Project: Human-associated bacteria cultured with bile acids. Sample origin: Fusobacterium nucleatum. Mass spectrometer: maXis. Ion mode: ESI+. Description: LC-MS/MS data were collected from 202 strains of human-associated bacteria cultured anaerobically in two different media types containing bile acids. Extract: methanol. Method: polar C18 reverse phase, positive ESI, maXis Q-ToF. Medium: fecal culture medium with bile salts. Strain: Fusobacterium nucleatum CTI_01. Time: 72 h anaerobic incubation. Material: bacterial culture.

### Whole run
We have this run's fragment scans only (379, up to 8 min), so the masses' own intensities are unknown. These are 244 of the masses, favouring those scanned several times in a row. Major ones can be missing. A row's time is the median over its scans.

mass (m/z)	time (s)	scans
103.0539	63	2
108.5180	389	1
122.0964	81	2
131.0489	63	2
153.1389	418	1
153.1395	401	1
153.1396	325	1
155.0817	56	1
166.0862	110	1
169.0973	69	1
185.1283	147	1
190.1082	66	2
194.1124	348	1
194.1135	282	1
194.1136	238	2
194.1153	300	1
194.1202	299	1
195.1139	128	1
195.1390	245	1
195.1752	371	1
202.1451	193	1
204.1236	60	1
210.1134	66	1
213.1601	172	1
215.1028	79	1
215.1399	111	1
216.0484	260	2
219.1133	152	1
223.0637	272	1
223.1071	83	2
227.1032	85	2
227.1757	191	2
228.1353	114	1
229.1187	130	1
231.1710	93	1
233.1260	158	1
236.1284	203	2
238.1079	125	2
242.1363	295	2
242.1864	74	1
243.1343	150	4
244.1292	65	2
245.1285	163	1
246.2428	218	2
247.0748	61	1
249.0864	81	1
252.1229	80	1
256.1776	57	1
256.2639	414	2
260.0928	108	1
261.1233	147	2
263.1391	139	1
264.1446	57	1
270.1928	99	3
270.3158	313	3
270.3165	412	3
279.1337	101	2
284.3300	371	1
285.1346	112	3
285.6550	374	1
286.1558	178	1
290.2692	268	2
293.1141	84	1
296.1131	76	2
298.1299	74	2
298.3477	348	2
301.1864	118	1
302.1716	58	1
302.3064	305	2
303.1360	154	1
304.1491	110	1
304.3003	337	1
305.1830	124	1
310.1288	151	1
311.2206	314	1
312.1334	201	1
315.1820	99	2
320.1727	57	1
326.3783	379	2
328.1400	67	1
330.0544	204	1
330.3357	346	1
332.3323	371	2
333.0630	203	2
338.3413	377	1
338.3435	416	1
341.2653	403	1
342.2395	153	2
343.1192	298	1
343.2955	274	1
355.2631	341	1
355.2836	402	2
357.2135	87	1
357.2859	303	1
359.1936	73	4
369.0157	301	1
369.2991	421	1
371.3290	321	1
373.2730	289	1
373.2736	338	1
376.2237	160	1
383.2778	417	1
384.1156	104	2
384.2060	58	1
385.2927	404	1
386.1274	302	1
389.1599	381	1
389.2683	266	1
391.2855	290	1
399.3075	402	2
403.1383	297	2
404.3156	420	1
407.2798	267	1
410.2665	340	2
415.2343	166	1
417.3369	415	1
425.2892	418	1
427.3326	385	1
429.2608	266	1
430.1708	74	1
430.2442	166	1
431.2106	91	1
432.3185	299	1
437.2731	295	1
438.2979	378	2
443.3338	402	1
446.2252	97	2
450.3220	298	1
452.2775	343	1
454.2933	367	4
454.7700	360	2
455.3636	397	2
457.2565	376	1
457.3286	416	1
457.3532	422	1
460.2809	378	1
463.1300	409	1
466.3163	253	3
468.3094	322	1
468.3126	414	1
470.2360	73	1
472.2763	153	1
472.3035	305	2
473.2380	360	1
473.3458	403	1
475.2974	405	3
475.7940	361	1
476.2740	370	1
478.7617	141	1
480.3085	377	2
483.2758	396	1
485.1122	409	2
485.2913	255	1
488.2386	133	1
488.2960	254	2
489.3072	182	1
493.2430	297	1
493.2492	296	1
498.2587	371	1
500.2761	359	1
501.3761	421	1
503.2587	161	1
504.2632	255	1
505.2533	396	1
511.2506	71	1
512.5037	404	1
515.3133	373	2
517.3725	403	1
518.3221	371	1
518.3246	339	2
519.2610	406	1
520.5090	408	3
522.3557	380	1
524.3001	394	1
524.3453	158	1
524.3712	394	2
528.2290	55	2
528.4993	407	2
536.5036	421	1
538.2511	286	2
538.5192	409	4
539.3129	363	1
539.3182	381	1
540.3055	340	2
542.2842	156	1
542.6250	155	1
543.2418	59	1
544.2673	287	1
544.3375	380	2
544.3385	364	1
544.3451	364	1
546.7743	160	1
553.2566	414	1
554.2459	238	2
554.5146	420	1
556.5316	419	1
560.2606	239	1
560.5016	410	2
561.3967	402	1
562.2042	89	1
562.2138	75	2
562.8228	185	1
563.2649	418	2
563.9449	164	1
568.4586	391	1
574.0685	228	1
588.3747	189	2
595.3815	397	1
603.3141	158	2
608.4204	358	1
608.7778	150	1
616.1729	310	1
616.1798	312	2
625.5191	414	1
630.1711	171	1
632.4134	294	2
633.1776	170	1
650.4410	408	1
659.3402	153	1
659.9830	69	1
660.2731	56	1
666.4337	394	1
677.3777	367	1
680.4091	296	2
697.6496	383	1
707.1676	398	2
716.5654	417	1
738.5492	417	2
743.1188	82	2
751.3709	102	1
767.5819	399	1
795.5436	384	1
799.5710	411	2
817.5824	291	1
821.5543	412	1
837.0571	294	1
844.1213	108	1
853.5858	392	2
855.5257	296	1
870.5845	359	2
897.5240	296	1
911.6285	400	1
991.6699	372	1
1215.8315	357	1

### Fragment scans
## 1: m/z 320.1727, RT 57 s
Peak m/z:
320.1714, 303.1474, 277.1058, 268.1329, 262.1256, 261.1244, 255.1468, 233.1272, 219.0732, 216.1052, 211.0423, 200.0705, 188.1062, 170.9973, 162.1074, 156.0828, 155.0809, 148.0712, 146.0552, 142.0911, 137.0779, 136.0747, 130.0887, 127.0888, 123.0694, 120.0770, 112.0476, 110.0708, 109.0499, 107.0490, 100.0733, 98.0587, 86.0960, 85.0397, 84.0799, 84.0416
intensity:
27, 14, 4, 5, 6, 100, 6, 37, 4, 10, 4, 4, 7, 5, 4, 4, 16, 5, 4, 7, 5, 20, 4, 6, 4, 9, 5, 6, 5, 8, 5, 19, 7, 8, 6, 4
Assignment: Tentatively N=C(N)NCCCC1NC(=O)C(Cc2ccc(O)cc2)NC1=O or a related isomer (C15H21N5O3, [M+H]+). (p = 0.66).
Fragment ions: 84.0799 = C5H10N+ | 85.0397 = C3H5N2O+ | 86.0960 = C5H12N+ | 107.0490 = C7H7O+ | 110.0708 = C5H8N3+ | 120.0770 = C3H10N3O2+ | 146.0552 = C4H8N3O3+ | 148.0712 = C4H10N3O3+ | 155.0809 = C7H11N2O2+ | 188.1062 = C12H14NO+ | 200.0705 = C12H10NO2+ | 261.1244 = C14H17N2O3+ | 320.1714 = C15H22N5O3+ precursor

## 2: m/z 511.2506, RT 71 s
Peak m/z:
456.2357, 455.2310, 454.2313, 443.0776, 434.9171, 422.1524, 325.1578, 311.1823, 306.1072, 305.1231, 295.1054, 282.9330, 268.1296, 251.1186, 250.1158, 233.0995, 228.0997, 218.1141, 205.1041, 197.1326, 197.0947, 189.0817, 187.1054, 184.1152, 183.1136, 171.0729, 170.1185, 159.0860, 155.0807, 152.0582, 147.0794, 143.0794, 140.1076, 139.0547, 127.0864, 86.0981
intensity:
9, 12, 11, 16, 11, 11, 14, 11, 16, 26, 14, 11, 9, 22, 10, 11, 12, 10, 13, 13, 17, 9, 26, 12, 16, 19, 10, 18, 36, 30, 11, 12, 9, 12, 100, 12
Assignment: Tentatively CC(NC(=O)C1CCCN1C(=O)CNC(=O)C1CC(O)CN1C(=O)C1CCCN1C(=O)CN)C(=O)O or a related isomer (C22H34N6O8, [M+H]+). This scan alone may not settle the call. (p = 0.55).
Fragment ions: 127.0864 = C6H11N2O+ | 139.0547 = C11H7+ | 140.1076 = C8H14NO+ | 152.0582 = C7H8N2O2+• | 155.0807 = C7H11N2O2+ | 170.1185 = C9H16NO2+ | 183.1136 = C9H15N2O2+ | 197.0947 = C12H11N3+• | 197.1326 = C15H17+ | 218.1141 = C8H16N3O4+ | 233.0995 = C6H13N6O4+ | 251.1186 = C16H15N2O+ | 268.1296 = C12H18N3O4+ | 422.1524 = C17H22N6O7+• | 454.2313 = C20H32N5O7+ | 456.2357 = C21H34N3O8+

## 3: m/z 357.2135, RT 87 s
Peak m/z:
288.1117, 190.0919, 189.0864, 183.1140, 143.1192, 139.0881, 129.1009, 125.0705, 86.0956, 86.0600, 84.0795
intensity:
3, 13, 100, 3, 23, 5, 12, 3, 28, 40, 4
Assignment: Tentatively Ile-Pro-Gln, CCC(C)C(N)C(=O)N1CCCC1C(=O)NC(CCC(N)=O)C(=O)O or a related isomer (C16H28N4O5, [M+H]+). This scan alone may not settle the call. (p = 0.52).
Candidates for C16H28N4O5 [M+H]+, with the chance of each: Ile-Pro-Gln, CCC(C)C(N)C(=O)N1CCCC1C(=O)NC(CCC(N)=O)C(=O)O 0.31 | Leu-Pro-Gln, CC(C)CC(N)C(=O)N1CCCC1C(=O)NC(CCC(N)=O)C(=O)O 0.16 | not listed 0.53
Fragment ions: 86.0600 = C4H8NO+ | 86.0956 = C5H12N+ | 189.0864 = C7H13N2O4+

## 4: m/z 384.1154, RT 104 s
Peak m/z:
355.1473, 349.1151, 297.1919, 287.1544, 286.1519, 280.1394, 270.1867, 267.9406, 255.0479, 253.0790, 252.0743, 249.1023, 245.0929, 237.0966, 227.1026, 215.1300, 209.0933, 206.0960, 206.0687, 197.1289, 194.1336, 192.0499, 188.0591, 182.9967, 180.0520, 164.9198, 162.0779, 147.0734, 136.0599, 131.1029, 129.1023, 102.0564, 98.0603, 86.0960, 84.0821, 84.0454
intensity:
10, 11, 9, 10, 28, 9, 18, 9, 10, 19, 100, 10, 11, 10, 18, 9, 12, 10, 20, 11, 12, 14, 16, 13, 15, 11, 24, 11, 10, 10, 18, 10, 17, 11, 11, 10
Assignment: [M+H]+ of C14H17N5O8; probably S-N6-succinyladenosine, O=C(O)CC(Nc1ncnc2c1ncn2C1OC(CO)C(O)C1O)C(=O)O or a near isomer. (p = 0.74). Likely class: Purine nucleosides.
Candidates for C14H17N5O8 [M+H]+, with the chance of each: S-N6-succinyladenosine, O=C(O)CC(Nc1ncnc2c1ncn2C1OC(CO)C(O)C1O)C(=O)O 0.45 | not listed 0.55
Fragment ions: 84.0454 = C4H6NO+ | 86.0960 = C5H12N+ | 98.0603 = C5H8NO+ | 129.1023 = C6H13N2O+ | 136.0599 = C4H10NO4+ | 162.0779 = C7H8N5+ | 180.0520 = C6H6N5O2+ | 188.0591 = C10H8N2O2+• | 192.0499 = C6H10NO6+ | 206.0687 = C10H10N2O3+• | 209.0933 = C10H13N2O3+ | 215.1300 = C12H15N4+ | 227.1026 = C10H15N2O4+ | 245.0929 = C13H13N2O3+ | 252.0743 = C11H12N2O5+• | 255.0479 = C9H9N3O6+•

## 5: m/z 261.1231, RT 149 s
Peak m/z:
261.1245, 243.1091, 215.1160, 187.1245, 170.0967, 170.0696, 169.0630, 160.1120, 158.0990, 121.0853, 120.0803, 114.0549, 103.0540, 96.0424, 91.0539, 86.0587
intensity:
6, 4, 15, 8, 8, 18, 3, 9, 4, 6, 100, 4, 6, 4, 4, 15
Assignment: [M+H]+ of C14H16N2O3. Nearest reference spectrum cyclo(Phe-4-Hyp), O=C1NC(Cc2ccccc2)C(=O)N2CC(O)CC12; the fit is partial, so an isomer is as likely. Could also be cyclo(-L-Phe-D-6-Hyp) (O=C1C(Cc2ccccc2)NC(=O)C2(O)CCCN12). (Organic acids and derivatives > Carboxylic acids and derivatives).
Fragment ions: 103.0540 = C8H7+ | 114.0549 = C5H8NO2+ | 120.0803 = C8H10N+ | 170.0696 = C7H10N2O3+•

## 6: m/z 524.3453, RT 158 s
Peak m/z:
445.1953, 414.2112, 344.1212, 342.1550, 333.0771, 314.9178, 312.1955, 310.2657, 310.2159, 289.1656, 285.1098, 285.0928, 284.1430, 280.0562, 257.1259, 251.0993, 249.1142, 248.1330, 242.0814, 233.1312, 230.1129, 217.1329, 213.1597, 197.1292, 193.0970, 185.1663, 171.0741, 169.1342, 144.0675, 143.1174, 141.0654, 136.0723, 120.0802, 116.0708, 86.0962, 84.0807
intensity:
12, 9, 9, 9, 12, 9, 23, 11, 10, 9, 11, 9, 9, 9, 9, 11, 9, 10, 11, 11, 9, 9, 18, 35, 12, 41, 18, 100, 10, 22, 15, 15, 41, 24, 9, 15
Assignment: Tentatively CC(C)CC(NC(=O)C(N)C(C)C)C(=O)N1CCCC1C(=O)NC(C(=O)N1CCCC1C(=O)O)C(C)C or a related isomer (C26H45N5O6, [M+H]+). (p = 0.52). Likely class: Polypeptides. This scan alone may not settle the call.
Candidates for C26H45N5O6 [M+H]+, with the chance of each: CC(C)CC(NC(=O)C(N)C(C)C)C(=O)N1CCCC1C(=O)NC(C(=O)N1CCCC1C(=O)O)C(C)C 0.40 | CCC(C)C(NC(=O)C(N)C(C)C)C(=O)N1CCCC1C(=O)NC(C(=O)N1CCCC1C(=O)O)C(C)C (in silico) 0.04 | not listed 0.56
Fragment ions: 84.0807 = C5H10N+ | 86.0962 = C5H12N+ | 116.0708 = C5H10NO2+ | 120.0802 = C8H10N+ | 136.0723 = C3H10N3O3+ | 141.0654 = C6H9N2O2+ | 143.1174 = C7H15N2O+ | 169.1342 = C9H17N2O+ | 171.0741 = C5H9N5O2+• | 193.0970 = C10H13N2O2+ | 197.1292 = C10H17N2O2+ | 213.1597 = C11H21N2O2+ | 217.1329 = C13H17N2O+ | 230.1129 = C9H16N3O4+ | 233.1312 = C18H17+ | 242.0814 = C14H12NO3+ | 249.1142 = C15H13N4+ | 251.0993 = C7H15N4O6+ | 280.0562 = C11H10N3O6+ | 284.1430 = C21H18N+ | 285.1098 = C12H17N2O6+ | 310.2657 = C23H34+•

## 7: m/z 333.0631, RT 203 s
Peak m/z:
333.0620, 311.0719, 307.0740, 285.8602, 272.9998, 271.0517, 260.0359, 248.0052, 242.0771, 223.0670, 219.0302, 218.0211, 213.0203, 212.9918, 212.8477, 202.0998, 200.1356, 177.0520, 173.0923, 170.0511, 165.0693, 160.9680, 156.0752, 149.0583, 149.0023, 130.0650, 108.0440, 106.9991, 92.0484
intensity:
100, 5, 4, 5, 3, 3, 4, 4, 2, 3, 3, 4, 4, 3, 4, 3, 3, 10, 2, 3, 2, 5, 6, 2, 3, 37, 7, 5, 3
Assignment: [M+Na]+ of C12H14N4O4S; best candidate, uncertain: Sulfadimethoxine, COc1cc(NS(=O)(=O)c2ccc(N)cc2)nc(OC)n1. (p = 0.50). Likely class: Benzene and substituted derivatives. This ion alone may not settle the call.
Fragment ions: 108.0440 = C6H6NO+ | 130.0650 = C9H8N+ | 177.0520 = C8H10NaO3+ | 218.0211 = C4H9N3NaO4S+ | 219.0302 = C7H8N4NaOS+ | 260.0359 = C11H11NNaO3S+ | 333.0620 = C12H14N4NaO4S+ precursor

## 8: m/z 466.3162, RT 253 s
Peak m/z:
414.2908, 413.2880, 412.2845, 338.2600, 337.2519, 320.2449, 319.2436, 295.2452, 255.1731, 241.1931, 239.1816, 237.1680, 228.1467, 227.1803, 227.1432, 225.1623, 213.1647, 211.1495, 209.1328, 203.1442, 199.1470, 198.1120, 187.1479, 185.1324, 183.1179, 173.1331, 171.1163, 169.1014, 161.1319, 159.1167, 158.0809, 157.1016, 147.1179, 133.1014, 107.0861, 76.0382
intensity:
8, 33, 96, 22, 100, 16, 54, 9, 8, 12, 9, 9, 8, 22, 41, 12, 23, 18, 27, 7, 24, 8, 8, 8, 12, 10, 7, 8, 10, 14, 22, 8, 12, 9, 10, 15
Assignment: [M+H]+, C26H43NO6, CC(CCC(O)=NCC(=O)O)C1CCC2C3C(O)CC4CC(O)CCC4(C)C3CC(O)C12C, glycocholic acid [level 2]. Belongs to Lipids and lipid-like molecules > Steroids and steroid derivatives.
Fragment ions: 107.0861 = C8H11+ | 133.1014 = C10H13+ | 157.1016 = C12H13+ | 158.0809 = C7H12NO3+ | 159.1167 = C12H15+ | 161.1319 = C12H17+ | 169.1014 = C13H13+ | 171.1163 = C13H15+ | 173.1331 = C13H17+ | 185.1324 = C14H17+ | 187.1479 = C14H19+ | 199.1470 = C15H19+ | 209.1328 = C16H17+ | 213.1647 = C16H21+ | 227.1432 = C16H19O+ | 227.1803 = C17H23+ | 319.2436 = C24H31+ | 337.2519 = C24H33O+ | 338.2600 = C24H34O+• | 412.2845 = C26H38NO3+

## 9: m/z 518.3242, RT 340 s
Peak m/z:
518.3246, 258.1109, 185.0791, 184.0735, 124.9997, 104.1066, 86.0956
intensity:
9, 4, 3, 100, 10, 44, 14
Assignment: lysophosphatidylcholine; LPC 18:3; C26H48NO7P; [M+H]+. Double-bond position and branching are not determined.
Fragment ions: 86.0956 = C5H12N+ | 104.1066 = C5H14NO+ | 124.9997 = C2H6O4P+ | 184.0735 = C5H15NO4P+ | 518.3246 = C26H49NO7P+ precursor

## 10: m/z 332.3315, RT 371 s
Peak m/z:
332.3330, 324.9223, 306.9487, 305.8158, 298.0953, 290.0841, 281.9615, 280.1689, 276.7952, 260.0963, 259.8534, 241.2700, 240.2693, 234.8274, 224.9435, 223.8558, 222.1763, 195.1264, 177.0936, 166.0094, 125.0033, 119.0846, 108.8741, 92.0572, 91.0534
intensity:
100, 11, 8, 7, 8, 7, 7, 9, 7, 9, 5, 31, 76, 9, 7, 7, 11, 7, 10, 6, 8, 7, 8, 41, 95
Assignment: Tentatively Benzyl-dimethyl-tetradecylammonium, CCCCCCCCCCCCCC[N+](C)(C)Cc1ccccc1 or a related isomer (C23H42N, [M]+). (p = 0.59). Likely class: Benzene and substituted derivatives. This scan alone may not settle the call.
Fragment ions: 91.0534 = C7H7+ | 119.0846 = C9H11+ | 240.2693 = C16H34N+ | 332.3330 = C23H42N+ precursor

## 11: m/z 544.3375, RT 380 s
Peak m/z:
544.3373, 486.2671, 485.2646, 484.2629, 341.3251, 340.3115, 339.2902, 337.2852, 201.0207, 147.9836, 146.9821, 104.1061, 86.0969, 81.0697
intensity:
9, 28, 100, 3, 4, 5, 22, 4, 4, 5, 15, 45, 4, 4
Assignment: C26H52NO7P, [M+Na]+: LPC 18:1 or an isomer (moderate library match). The chain is known only by its carbons and double bonds. Class: lysophosphatidylcholine.
Fragment ions: 81.0697 = C6H9+ | 86.0969 = C5H12N+ | 104.1061 = C5H14NO+ | 146.9821 = C2H5NaO4P+ | 339.2902 = C21H39O3+ | 485.2646 = C23H43NaO7P+ | 544.3373 = C26H52NNaO7P+ precursor

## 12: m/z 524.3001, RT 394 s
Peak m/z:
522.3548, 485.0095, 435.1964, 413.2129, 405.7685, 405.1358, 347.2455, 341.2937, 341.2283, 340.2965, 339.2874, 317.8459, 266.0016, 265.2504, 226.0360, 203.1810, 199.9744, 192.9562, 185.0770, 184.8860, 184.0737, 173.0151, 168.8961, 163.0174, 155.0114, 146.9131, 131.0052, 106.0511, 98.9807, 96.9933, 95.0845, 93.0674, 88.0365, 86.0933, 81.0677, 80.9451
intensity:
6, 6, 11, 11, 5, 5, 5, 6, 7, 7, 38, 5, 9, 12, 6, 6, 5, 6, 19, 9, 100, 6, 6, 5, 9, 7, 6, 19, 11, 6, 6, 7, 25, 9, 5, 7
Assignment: A weak lead: LPS 18:1, C24H46NO9P, [M+H]+. This scan alone may not settle the call. (p = 0.52).
Fragment ions: 184.0737 = C5H15NO4P+ | 339.2874 = C21H39O3+

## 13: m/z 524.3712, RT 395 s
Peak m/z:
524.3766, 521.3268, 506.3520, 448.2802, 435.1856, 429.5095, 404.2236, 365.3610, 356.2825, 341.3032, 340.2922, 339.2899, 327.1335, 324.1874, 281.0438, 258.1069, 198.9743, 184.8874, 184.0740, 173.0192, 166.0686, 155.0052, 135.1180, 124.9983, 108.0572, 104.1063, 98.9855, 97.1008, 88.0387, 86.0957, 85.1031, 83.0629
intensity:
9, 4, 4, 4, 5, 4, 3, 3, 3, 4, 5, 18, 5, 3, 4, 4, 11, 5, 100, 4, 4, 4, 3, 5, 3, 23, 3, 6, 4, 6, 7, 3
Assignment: lysophosphatidylcholine; LPC 18:0; C26H54NO7P; [M+H]+. The spectrum gives chain length, not branching or attachment site.
Fragment ions: 86.0957 = C5H12N+ | 97.1008 = C7H13+ | 104.1063 = C5H14NO+ | 184.0740 = C5H15NO4P+ | 339.2899 = C21H39O3+ | 524.3766 = C26H55NO7P+ precursor

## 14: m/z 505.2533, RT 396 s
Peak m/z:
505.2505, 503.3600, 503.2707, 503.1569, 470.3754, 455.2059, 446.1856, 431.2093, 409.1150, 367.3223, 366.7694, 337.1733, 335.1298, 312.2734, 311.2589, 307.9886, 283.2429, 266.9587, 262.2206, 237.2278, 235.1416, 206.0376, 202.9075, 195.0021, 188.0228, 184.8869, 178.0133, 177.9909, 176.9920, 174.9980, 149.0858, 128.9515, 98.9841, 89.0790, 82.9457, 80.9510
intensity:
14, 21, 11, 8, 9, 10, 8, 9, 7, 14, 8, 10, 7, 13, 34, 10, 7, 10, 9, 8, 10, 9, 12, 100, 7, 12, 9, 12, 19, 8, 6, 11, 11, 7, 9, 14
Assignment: A weak lead: LPG 16:1, C22H43O9P, [M+Na]+. (p = 0.58).
Fragment ions: 176.9920 = C3H7NaO5P+ | 195.0021 = C3H9NaO6P+ | 283.2429 = C21H31+ | 311.2589 = C19H35O3+ | 337.1733 = C13H31NaO6P+ | 505.2505 = C22H43NaO9P+ precursor

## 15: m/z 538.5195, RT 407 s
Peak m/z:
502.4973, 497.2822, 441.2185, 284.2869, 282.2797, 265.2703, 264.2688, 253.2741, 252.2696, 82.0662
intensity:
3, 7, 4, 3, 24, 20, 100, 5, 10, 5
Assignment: Lipid: Cer 18:1;O2/16:0 (C34H67NO3, [M+H]+).
Fragment ions: 252.2696 = C17H34N+ | 264.2688 = C18H34N+ | 282.2797 = C18H36NO+

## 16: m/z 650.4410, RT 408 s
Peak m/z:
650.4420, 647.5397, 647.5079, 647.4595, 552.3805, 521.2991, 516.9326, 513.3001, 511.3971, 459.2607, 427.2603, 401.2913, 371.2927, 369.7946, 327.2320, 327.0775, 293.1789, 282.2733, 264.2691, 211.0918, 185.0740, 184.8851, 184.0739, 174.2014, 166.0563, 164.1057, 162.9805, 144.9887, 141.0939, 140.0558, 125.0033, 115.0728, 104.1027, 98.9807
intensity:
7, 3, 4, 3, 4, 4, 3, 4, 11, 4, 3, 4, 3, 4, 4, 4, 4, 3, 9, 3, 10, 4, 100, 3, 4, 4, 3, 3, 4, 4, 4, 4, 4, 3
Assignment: Probably PC 25:1;O, C33H64NO9P, as [M+H]+. (p = 0.74).
Fragment ions: 184.0739 = C5H15NO4P+ | 264.2691 = C18H34N+ | 401.2913 = C22H41O6+ | 511.3971 = C30H55O6+ | 650.4420 = C33H65NO9P+ precursor

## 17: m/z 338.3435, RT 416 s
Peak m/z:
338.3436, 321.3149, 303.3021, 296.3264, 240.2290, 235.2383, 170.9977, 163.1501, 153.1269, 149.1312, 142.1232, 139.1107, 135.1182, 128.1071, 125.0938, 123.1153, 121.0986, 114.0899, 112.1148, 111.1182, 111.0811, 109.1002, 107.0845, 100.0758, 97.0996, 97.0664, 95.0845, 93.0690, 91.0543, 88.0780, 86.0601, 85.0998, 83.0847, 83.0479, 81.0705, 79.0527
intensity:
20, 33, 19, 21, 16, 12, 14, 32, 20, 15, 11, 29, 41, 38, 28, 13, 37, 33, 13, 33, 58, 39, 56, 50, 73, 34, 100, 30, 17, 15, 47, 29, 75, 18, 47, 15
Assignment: A weak lead: FA 22:1 amide, C22H43NO, [M+H]+. (p = 0.52).
Fragment ions: 81.0705 = C6H9+ | 83.0847 = C6H11+ | 86.0601 = C4H8NO+ | 91.0543 = C7H7+ | 93.0690 = C7H9+ | 95.0845 = C7H11+ | 100.0758 = C5H10NO+ | 107.0845 = C8H11+ | 109.1002 = C8H13+ | 111.0811 = C7H11O+ | 128.1071 = C7H14NO+ | 142.1232 = C8H16NO+ | 153.1269 = C10H17O+ | 321.3149 = C22H41O+ | 338.3436 = C22H44NO+ precursor

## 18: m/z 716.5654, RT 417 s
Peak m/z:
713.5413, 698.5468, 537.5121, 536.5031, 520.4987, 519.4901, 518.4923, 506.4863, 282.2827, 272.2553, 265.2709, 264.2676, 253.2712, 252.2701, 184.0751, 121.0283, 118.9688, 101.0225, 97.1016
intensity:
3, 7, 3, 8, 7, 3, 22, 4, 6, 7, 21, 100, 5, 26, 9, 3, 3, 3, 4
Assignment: A weak lead: HexCer 34:1;O3, C40H77NO9, [M+H]+. (p = 0.69).
Fragment ions: 184.0751 = C12H10NO+ | 264.2676 = C18H34N+ | 518.4923 = C34H64NO2+ | 536.5031 = C34H66NO3+

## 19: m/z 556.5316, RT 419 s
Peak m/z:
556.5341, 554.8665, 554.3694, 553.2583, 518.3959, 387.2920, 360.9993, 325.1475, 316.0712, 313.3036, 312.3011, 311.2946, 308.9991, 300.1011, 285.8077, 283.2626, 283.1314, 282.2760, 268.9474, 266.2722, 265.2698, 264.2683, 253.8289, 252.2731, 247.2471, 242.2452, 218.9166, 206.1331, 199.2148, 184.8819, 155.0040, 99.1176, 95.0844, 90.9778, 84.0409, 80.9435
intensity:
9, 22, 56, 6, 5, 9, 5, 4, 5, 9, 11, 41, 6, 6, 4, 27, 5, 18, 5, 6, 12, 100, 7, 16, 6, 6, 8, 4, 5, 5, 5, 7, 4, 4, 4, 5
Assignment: A weak lead: Cer 34:0;O3, C34H69NO4, [M+H]+. (p = 0.51).
Fragment ions: 99.1176 = C7H15+ | 264.2683 = C18H34N+ | 283.2626 = C18H35O2+ | 311.2946 = C20H39O2+ | 556.5341 = C34H70NO4+ precursor

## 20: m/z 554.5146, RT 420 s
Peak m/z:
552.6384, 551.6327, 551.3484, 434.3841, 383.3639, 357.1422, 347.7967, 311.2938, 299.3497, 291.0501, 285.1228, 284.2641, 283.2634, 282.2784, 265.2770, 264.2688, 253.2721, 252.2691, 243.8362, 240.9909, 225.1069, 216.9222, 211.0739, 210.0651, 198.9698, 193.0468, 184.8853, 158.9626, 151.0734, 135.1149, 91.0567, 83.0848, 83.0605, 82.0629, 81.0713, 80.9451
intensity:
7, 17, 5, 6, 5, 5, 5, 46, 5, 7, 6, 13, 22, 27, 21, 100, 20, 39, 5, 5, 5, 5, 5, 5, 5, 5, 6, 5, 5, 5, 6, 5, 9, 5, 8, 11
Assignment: Probably Cer 34:1;O3, C34H67NO4, as [M+H]+. (p = 0.74).
Fragment ions: 83.0848 = C6H11+ | 252.2691 = C17H34N+ | 264.2688 = C18H34N+ | 282.2784 = C18H36NO+ | 283.2634 = C18H35O2+ | 311.2938 = C20H39O2+

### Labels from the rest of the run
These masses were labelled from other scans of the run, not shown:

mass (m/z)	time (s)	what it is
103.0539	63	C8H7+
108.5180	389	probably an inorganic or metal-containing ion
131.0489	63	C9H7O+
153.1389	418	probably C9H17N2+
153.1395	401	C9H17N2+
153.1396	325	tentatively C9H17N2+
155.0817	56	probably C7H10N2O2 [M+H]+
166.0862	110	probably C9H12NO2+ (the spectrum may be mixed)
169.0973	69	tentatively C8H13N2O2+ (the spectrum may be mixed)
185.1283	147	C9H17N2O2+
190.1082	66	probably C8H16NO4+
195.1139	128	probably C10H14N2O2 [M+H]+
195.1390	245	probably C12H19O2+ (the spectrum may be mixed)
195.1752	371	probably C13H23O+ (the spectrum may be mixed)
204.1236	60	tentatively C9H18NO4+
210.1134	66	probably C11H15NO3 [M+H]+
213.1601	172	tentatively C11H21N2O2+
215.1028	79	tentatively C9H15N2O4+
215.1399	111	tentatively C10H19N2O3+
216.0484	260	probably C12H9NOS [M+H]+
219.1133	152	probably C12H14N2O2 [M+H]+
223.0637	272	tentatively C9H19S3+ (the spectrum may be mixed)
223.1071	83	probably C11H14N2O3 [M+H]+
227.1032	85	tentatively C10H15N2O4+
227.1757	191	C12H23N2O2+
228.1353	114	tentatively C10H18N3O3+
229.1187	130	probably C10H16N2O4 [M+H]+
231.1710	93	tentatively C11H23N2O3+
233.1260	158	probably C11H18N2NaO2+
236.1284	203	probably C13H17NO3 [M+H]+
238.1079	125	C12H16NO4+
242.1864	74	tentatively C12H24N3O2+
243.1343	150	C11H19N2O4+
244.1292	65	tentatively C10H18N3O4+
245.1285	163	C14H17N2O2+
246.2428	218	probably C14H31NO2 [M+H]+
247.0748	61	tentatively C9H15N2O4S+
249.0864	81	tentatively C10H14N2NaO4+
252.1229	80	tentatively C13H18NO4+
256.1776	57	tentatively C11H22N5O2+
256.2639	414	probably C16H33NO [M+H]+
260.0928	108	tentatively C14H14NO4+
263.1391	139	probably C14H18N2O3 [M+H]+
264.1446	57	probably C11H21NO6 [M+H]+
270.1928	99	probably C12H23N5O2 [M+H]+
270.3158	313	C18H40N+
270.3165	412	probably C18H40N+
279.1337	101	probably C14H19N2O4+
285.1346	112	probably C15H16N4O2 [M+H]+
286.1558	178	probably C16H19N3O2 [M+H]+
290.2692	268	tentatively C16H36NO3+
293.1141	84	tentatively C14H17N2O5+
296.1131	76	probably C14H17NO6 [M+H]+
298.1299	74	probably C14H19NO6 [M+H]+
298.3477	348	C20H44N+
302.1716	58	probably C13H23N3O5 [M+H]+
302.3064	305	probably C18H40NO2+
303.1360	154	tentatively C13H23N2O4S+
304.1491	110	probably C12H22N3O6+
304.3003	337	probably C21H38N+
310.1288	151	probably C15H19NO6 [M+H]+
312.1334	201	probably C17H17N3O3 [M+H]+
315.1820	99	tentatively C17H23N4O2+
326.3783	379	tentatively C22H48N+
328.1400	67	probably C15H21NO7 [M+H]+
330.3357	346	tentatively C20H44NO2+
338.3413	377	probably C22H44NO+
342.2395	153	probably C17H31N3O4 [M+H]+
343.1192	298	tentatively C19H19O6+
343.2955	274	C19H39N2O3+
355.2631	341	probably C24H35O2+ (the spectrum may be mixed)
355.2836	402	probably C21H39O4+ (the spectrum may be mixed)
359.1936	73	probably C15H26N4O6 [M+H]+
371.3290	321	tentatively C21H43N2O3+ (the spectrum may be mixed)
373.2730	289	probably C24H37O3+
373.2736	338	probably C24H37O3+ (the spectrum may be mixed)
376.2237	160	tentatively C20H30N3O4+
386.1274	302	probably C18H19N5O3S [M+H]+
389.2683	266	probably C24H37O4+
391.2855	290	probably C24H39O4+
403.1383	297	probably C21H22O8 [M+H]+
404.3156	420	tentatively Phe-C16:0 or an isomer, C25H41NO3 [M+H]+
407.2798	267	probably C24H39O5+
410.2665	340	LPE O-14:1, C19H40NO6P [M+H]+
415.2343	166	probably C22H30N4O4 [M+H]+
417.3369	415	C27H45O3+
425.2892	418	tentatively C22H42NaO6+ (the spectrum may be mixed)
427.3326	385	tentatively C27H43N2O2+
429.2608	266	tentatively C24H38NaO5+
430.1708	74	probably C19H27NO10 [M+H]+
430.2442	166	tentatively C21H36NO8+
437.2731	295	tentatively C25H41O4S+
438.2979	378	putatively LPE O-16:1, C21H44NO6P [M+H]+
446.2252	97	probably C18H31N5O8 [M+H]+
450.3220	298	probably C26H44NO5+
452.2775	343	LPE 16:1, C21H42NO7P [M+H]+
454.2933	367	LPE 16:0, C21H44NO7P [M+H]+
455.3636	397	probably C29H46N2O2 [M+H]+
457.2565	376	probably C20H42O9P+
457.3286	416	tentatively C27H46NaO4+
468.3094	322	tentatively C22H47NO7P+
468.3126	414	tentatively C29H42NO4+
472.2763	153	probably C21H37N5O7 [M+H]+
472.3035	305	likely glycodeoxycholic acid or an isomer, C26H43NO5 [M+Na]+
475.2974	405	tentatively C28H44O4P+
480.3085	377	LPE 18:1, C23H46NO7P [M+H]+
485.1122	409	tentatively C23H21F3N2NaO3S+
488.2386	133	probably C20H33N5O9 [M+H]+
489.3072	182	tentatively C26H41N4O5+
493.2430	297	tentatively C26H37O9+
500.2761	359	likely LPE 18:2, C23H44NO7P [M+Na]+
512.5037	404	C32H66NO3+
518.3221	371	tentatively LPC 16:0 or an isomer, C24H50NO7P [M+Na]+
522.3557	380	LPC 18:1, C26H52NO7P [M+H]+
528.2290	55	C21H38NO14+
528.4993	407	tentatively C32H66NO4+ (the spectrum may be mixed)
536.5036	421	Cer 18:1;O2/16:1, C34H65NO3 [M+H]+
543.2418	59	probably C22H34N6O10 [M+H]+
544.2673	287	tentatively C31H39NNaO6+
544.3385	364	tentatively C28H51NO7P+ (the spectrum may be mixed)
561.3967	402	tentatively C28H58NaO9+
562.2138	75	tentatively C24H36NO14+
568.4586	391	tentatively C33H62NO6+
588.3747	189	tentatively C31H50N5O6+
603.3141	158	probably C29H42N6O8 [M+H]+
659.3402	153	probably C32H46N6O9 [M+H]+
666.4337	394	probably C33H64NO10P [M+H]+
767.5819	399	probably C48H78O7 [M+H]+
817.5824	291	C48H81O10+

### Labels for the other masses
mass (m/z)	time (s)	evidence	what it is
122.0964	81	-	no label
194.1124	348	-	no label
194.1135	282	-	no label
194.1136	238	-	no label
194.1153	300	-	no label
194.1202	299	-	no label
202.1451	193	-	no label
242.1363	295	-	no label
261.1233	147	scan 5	tentatively cyclo(Phe-4-Hyp) or an isomer, C14H16N2O3 [M+H]+
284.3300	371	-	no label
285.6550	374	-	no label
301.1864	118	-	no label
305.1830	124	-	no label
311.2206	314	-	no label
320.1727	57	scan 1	tentatively N=C(N)NCCCC1NC(=O)C(Cc2ccc(O)cc2)NC1=O or an isomer, C15H21N5O3 [M+H]+
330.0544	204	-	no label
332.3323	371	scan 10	tentatively Benzyl-dimethyl-tetradecylammonium or an isomer, C23H42N [M]+, usually a lab contaminant
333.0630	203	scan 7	tentatively Sulfadimethoxine, C12H14N4O4S [M+Na]+, often an added standard
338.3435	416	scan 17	tentatively FA 22:1 amide, C22H43NO [M+H]+, usually a lab contaminant
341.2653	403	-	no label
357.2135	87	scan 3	tentatively Ile-Pro-Gln or an isomer, C16H28N4O5 [M+H]+
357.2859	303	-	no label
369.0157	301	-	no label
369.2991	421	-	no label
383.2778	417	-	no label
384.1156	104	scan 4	likely S-N6-succinyladenosine or an isomer, C14H17N5O8 [M+H]+
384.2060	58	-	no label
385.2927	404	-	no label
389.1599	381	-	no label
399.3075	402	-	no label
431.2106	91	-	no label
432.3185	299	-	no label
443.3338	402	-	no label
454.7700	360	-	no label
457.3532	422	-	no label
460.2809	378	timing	probably [M+Na]+ of the molecule that gives 438.2979 (putatively LPE O-16:1)
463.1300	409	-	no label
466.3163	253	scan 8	putatively glycocholic acid, C26H43NO6 [M+H]+
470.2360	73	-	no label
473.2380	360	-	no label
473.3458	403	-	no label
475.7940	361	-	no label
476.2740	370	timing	probably [M+Na]+ of the molecule that gives 454.2933 (LPE 16:0)
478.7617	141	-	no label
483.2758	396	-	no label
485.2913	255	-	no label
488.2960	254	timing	probably [M+Na]+ of the molecule that gives 466.3163 (putatively glycocholic acid)
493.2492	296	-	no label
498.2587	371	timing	probably [M+2Na-H]+ of the molecule that gives 454.2933 (LPE 16:0)
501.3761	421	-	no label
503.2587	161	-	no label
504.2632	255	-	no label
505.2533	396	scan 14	tentatively LPG 16:1, C22H43O9P [M+Na]+
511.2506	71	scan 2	tentatively CC(NC(=O)C1CCCN1C(=O)CNC(=O)C1CC(O)CN1C(=O)C1CCCN1C(=O)CN)C(=O)O or an isomer, C22H34N6O8 [M+H]+
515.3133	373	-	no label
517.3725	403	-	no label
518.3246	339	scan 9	LPC 18:3, C26H48NO7P [M+H]+
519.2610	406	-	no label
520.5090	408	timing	probably [M+H-H2O]+ of the molecule that gives 538.5192 (Cer 18:1;O2/16:0)
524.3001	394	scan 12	tentatively LPS 18:1, C24H46NO9P [M+H]+
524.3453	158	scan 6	tentatively CC(C)CC(NC(=O)C(N)C(C)C)C(=O)N1CCCC1C(=O)NC(C(=O)N1CCCC1C(=O)O)C(C)C or an isomer, C26H45N5O6 [M+H]+
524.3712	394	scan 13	LPC 18:0, C26H54NO7P [M+H]+
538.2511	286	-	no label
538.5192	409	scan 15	Cer 18:1;O2/16:0, C34H67NO3 [M+H]+
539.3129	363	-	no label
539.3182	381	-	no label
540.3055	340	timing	probably [M+Na]+ of the molecule that gives 518.3246 (LPC 18:3)
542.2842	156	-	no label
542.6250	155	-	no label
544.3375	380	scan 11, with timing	probably [M+Na]+ of the molecule that gives 522.3557 (LPC 18:1)
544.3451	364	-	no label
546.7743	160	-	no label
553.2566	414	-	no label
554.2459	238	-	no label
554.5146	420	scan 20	likely Cer 34:1;O3, C34H67NO4 [M+H]+
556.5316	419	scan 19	tentatively Cer 34:0;O3, C34H69NO4 [M+H]+
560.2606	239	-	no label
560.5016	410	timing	probably [M+Na]+ of the molecule that gives 538.5192 (Cer 18:1;O2/16:0)
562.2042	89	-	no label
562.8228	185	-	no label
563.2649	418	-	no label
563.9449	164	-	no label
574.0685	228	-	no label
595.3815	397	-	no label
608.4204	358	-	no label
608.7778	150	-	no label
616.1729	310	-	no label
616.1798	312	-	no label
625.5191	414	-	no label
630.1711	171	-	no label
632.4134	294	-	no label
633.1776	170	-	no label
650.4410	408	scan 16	likely PC 25:1;O, C33H64NO9P [M+H]+
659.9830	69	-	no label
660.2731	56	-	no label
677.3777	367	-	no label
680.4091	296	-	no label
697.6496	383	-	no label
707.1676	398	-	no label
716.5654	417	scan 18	tentatively HexCer 34:1;O3, C40H77NO9 [M+H]+
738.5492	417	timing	probably [M+Na]+ of the molecule that gives 716.5654 (tentatively HexCer 34:1;O3)
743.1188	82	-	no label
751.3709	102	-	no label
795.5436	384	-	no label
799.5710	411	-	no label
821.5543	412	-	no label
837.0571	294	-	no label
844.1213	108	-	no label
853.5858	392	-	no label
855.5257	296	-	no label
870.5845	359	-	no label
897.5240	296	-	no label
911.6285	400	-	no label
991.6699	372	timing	probably [2M+H]+ of the molecule that gives 518.3221 (tentatively LPC 16:0 or an isomer)
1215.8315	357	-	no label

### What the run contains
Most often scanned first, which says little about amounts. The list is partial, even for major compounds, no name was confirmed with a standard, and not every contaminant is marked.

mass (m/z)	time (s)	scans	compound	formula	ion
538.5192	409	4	Cer 18:1;O2/16:0	C34H67NO3	[M+H]+
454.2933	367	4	LPE 16:0	C21H44NO7P	[M+H]+
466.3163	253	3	putatively glycocholic acid	C26H43NO6	[M+H]+
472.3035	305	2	likely glycodeoxycholic acid or an isomer	C26H43NO5	[M+Na]+
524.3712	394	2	LPC 18:0	C26H54NO7P	[M+H]+
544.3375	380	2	LPC 18:1	C26H52NO7P	probably [M+Na]+
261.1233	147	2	tentatively cyclo(Phe-4-Hyp) or an isomer	C14H16N2O3	[M+H]+
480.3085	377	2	LPE 18:1	C23H46NO7P	[M+H]+
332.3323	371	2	tentatively Benzyl-dimethyl-tetradecylammonium or an isomer, usually a lab contaminant	C23H42N	[M]+
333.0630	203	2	tentatively Sulfadimethoxine, often an added standard	C12H14N4O4S	[M+Na]+
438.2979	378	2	putatively LPE O-16:1	C21H44NO6P	[M+H]+
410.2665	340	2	LPE O-14:1	C19H40NO6P	[M+H]+
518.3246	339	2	LPC 18:3	C26H48NO7P	[M+H]+
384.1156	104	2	likely S-N6-succinyladenosine or an isomer	C14H17N5O8	[M+H]+
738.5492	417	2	tentatively HexCer 34:1;O3	C40H77NO9	probably [M+Na]+
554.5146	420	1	likely Cer 34:1;O3	C34H67NO4	[M+H]+
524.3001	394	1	tentatively LPS 18:1	C24H46NO9P	[M+H]+
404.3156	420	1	tentatively Phe-C16:0 or an isomer	C25H41NO3	[M+H]+
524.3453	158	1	tentatively CC(C)CC(NC(=O)C(N)C(C)C)C(=O)N1CCCC1C(=O)NC(C(=O)N1CCCC1C(=O)O)C(C)C or an isomer	C26H45N5O6	[M+H]+
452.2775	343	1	LPE 16:1	C21H42NO7P	[M+H]+
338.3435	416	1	tentatively FA 22:1 amide, usually a lab contaminant	C22H43NO	[M+H]+
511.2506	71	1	tentatively CC(NC(=O)C1CCCN1C(=O)CNC(=O)C1CC(O)CN1C(=O)C1CCCN1C(=O)CN)C(=O)O or an isomer	C22H34N6O8	[M+H]+
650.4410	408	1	likely PC 25:1;O	C33H64NO9P	[M+H]+
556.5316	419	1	tentatively Cer 34:0;O3	C34H69NO4	[M+H]+
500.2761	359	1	likely LPE 18:2	C23H44NO7P	[M+Na]+
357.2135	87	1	tentatively Ile-Pro-Gln or an isomer	C16H28N4O5	[M+H]+
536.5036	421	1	Cer 18:1;O2/16:1	C34H65NO3	[M+H]+
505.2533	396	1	tentatively LPG 16:1	C22H43O9P	[M+Na]+
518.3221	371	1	tentatively LPC 16:0 or an isomer	C24H50NO7P	[M+Na]+
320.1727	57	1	tentatively N=C(N)NCCCC1NC(=O)C(Cc2ccc(O)cc2)NC1=O or an isomer	C15H21N5O3	[M+H]+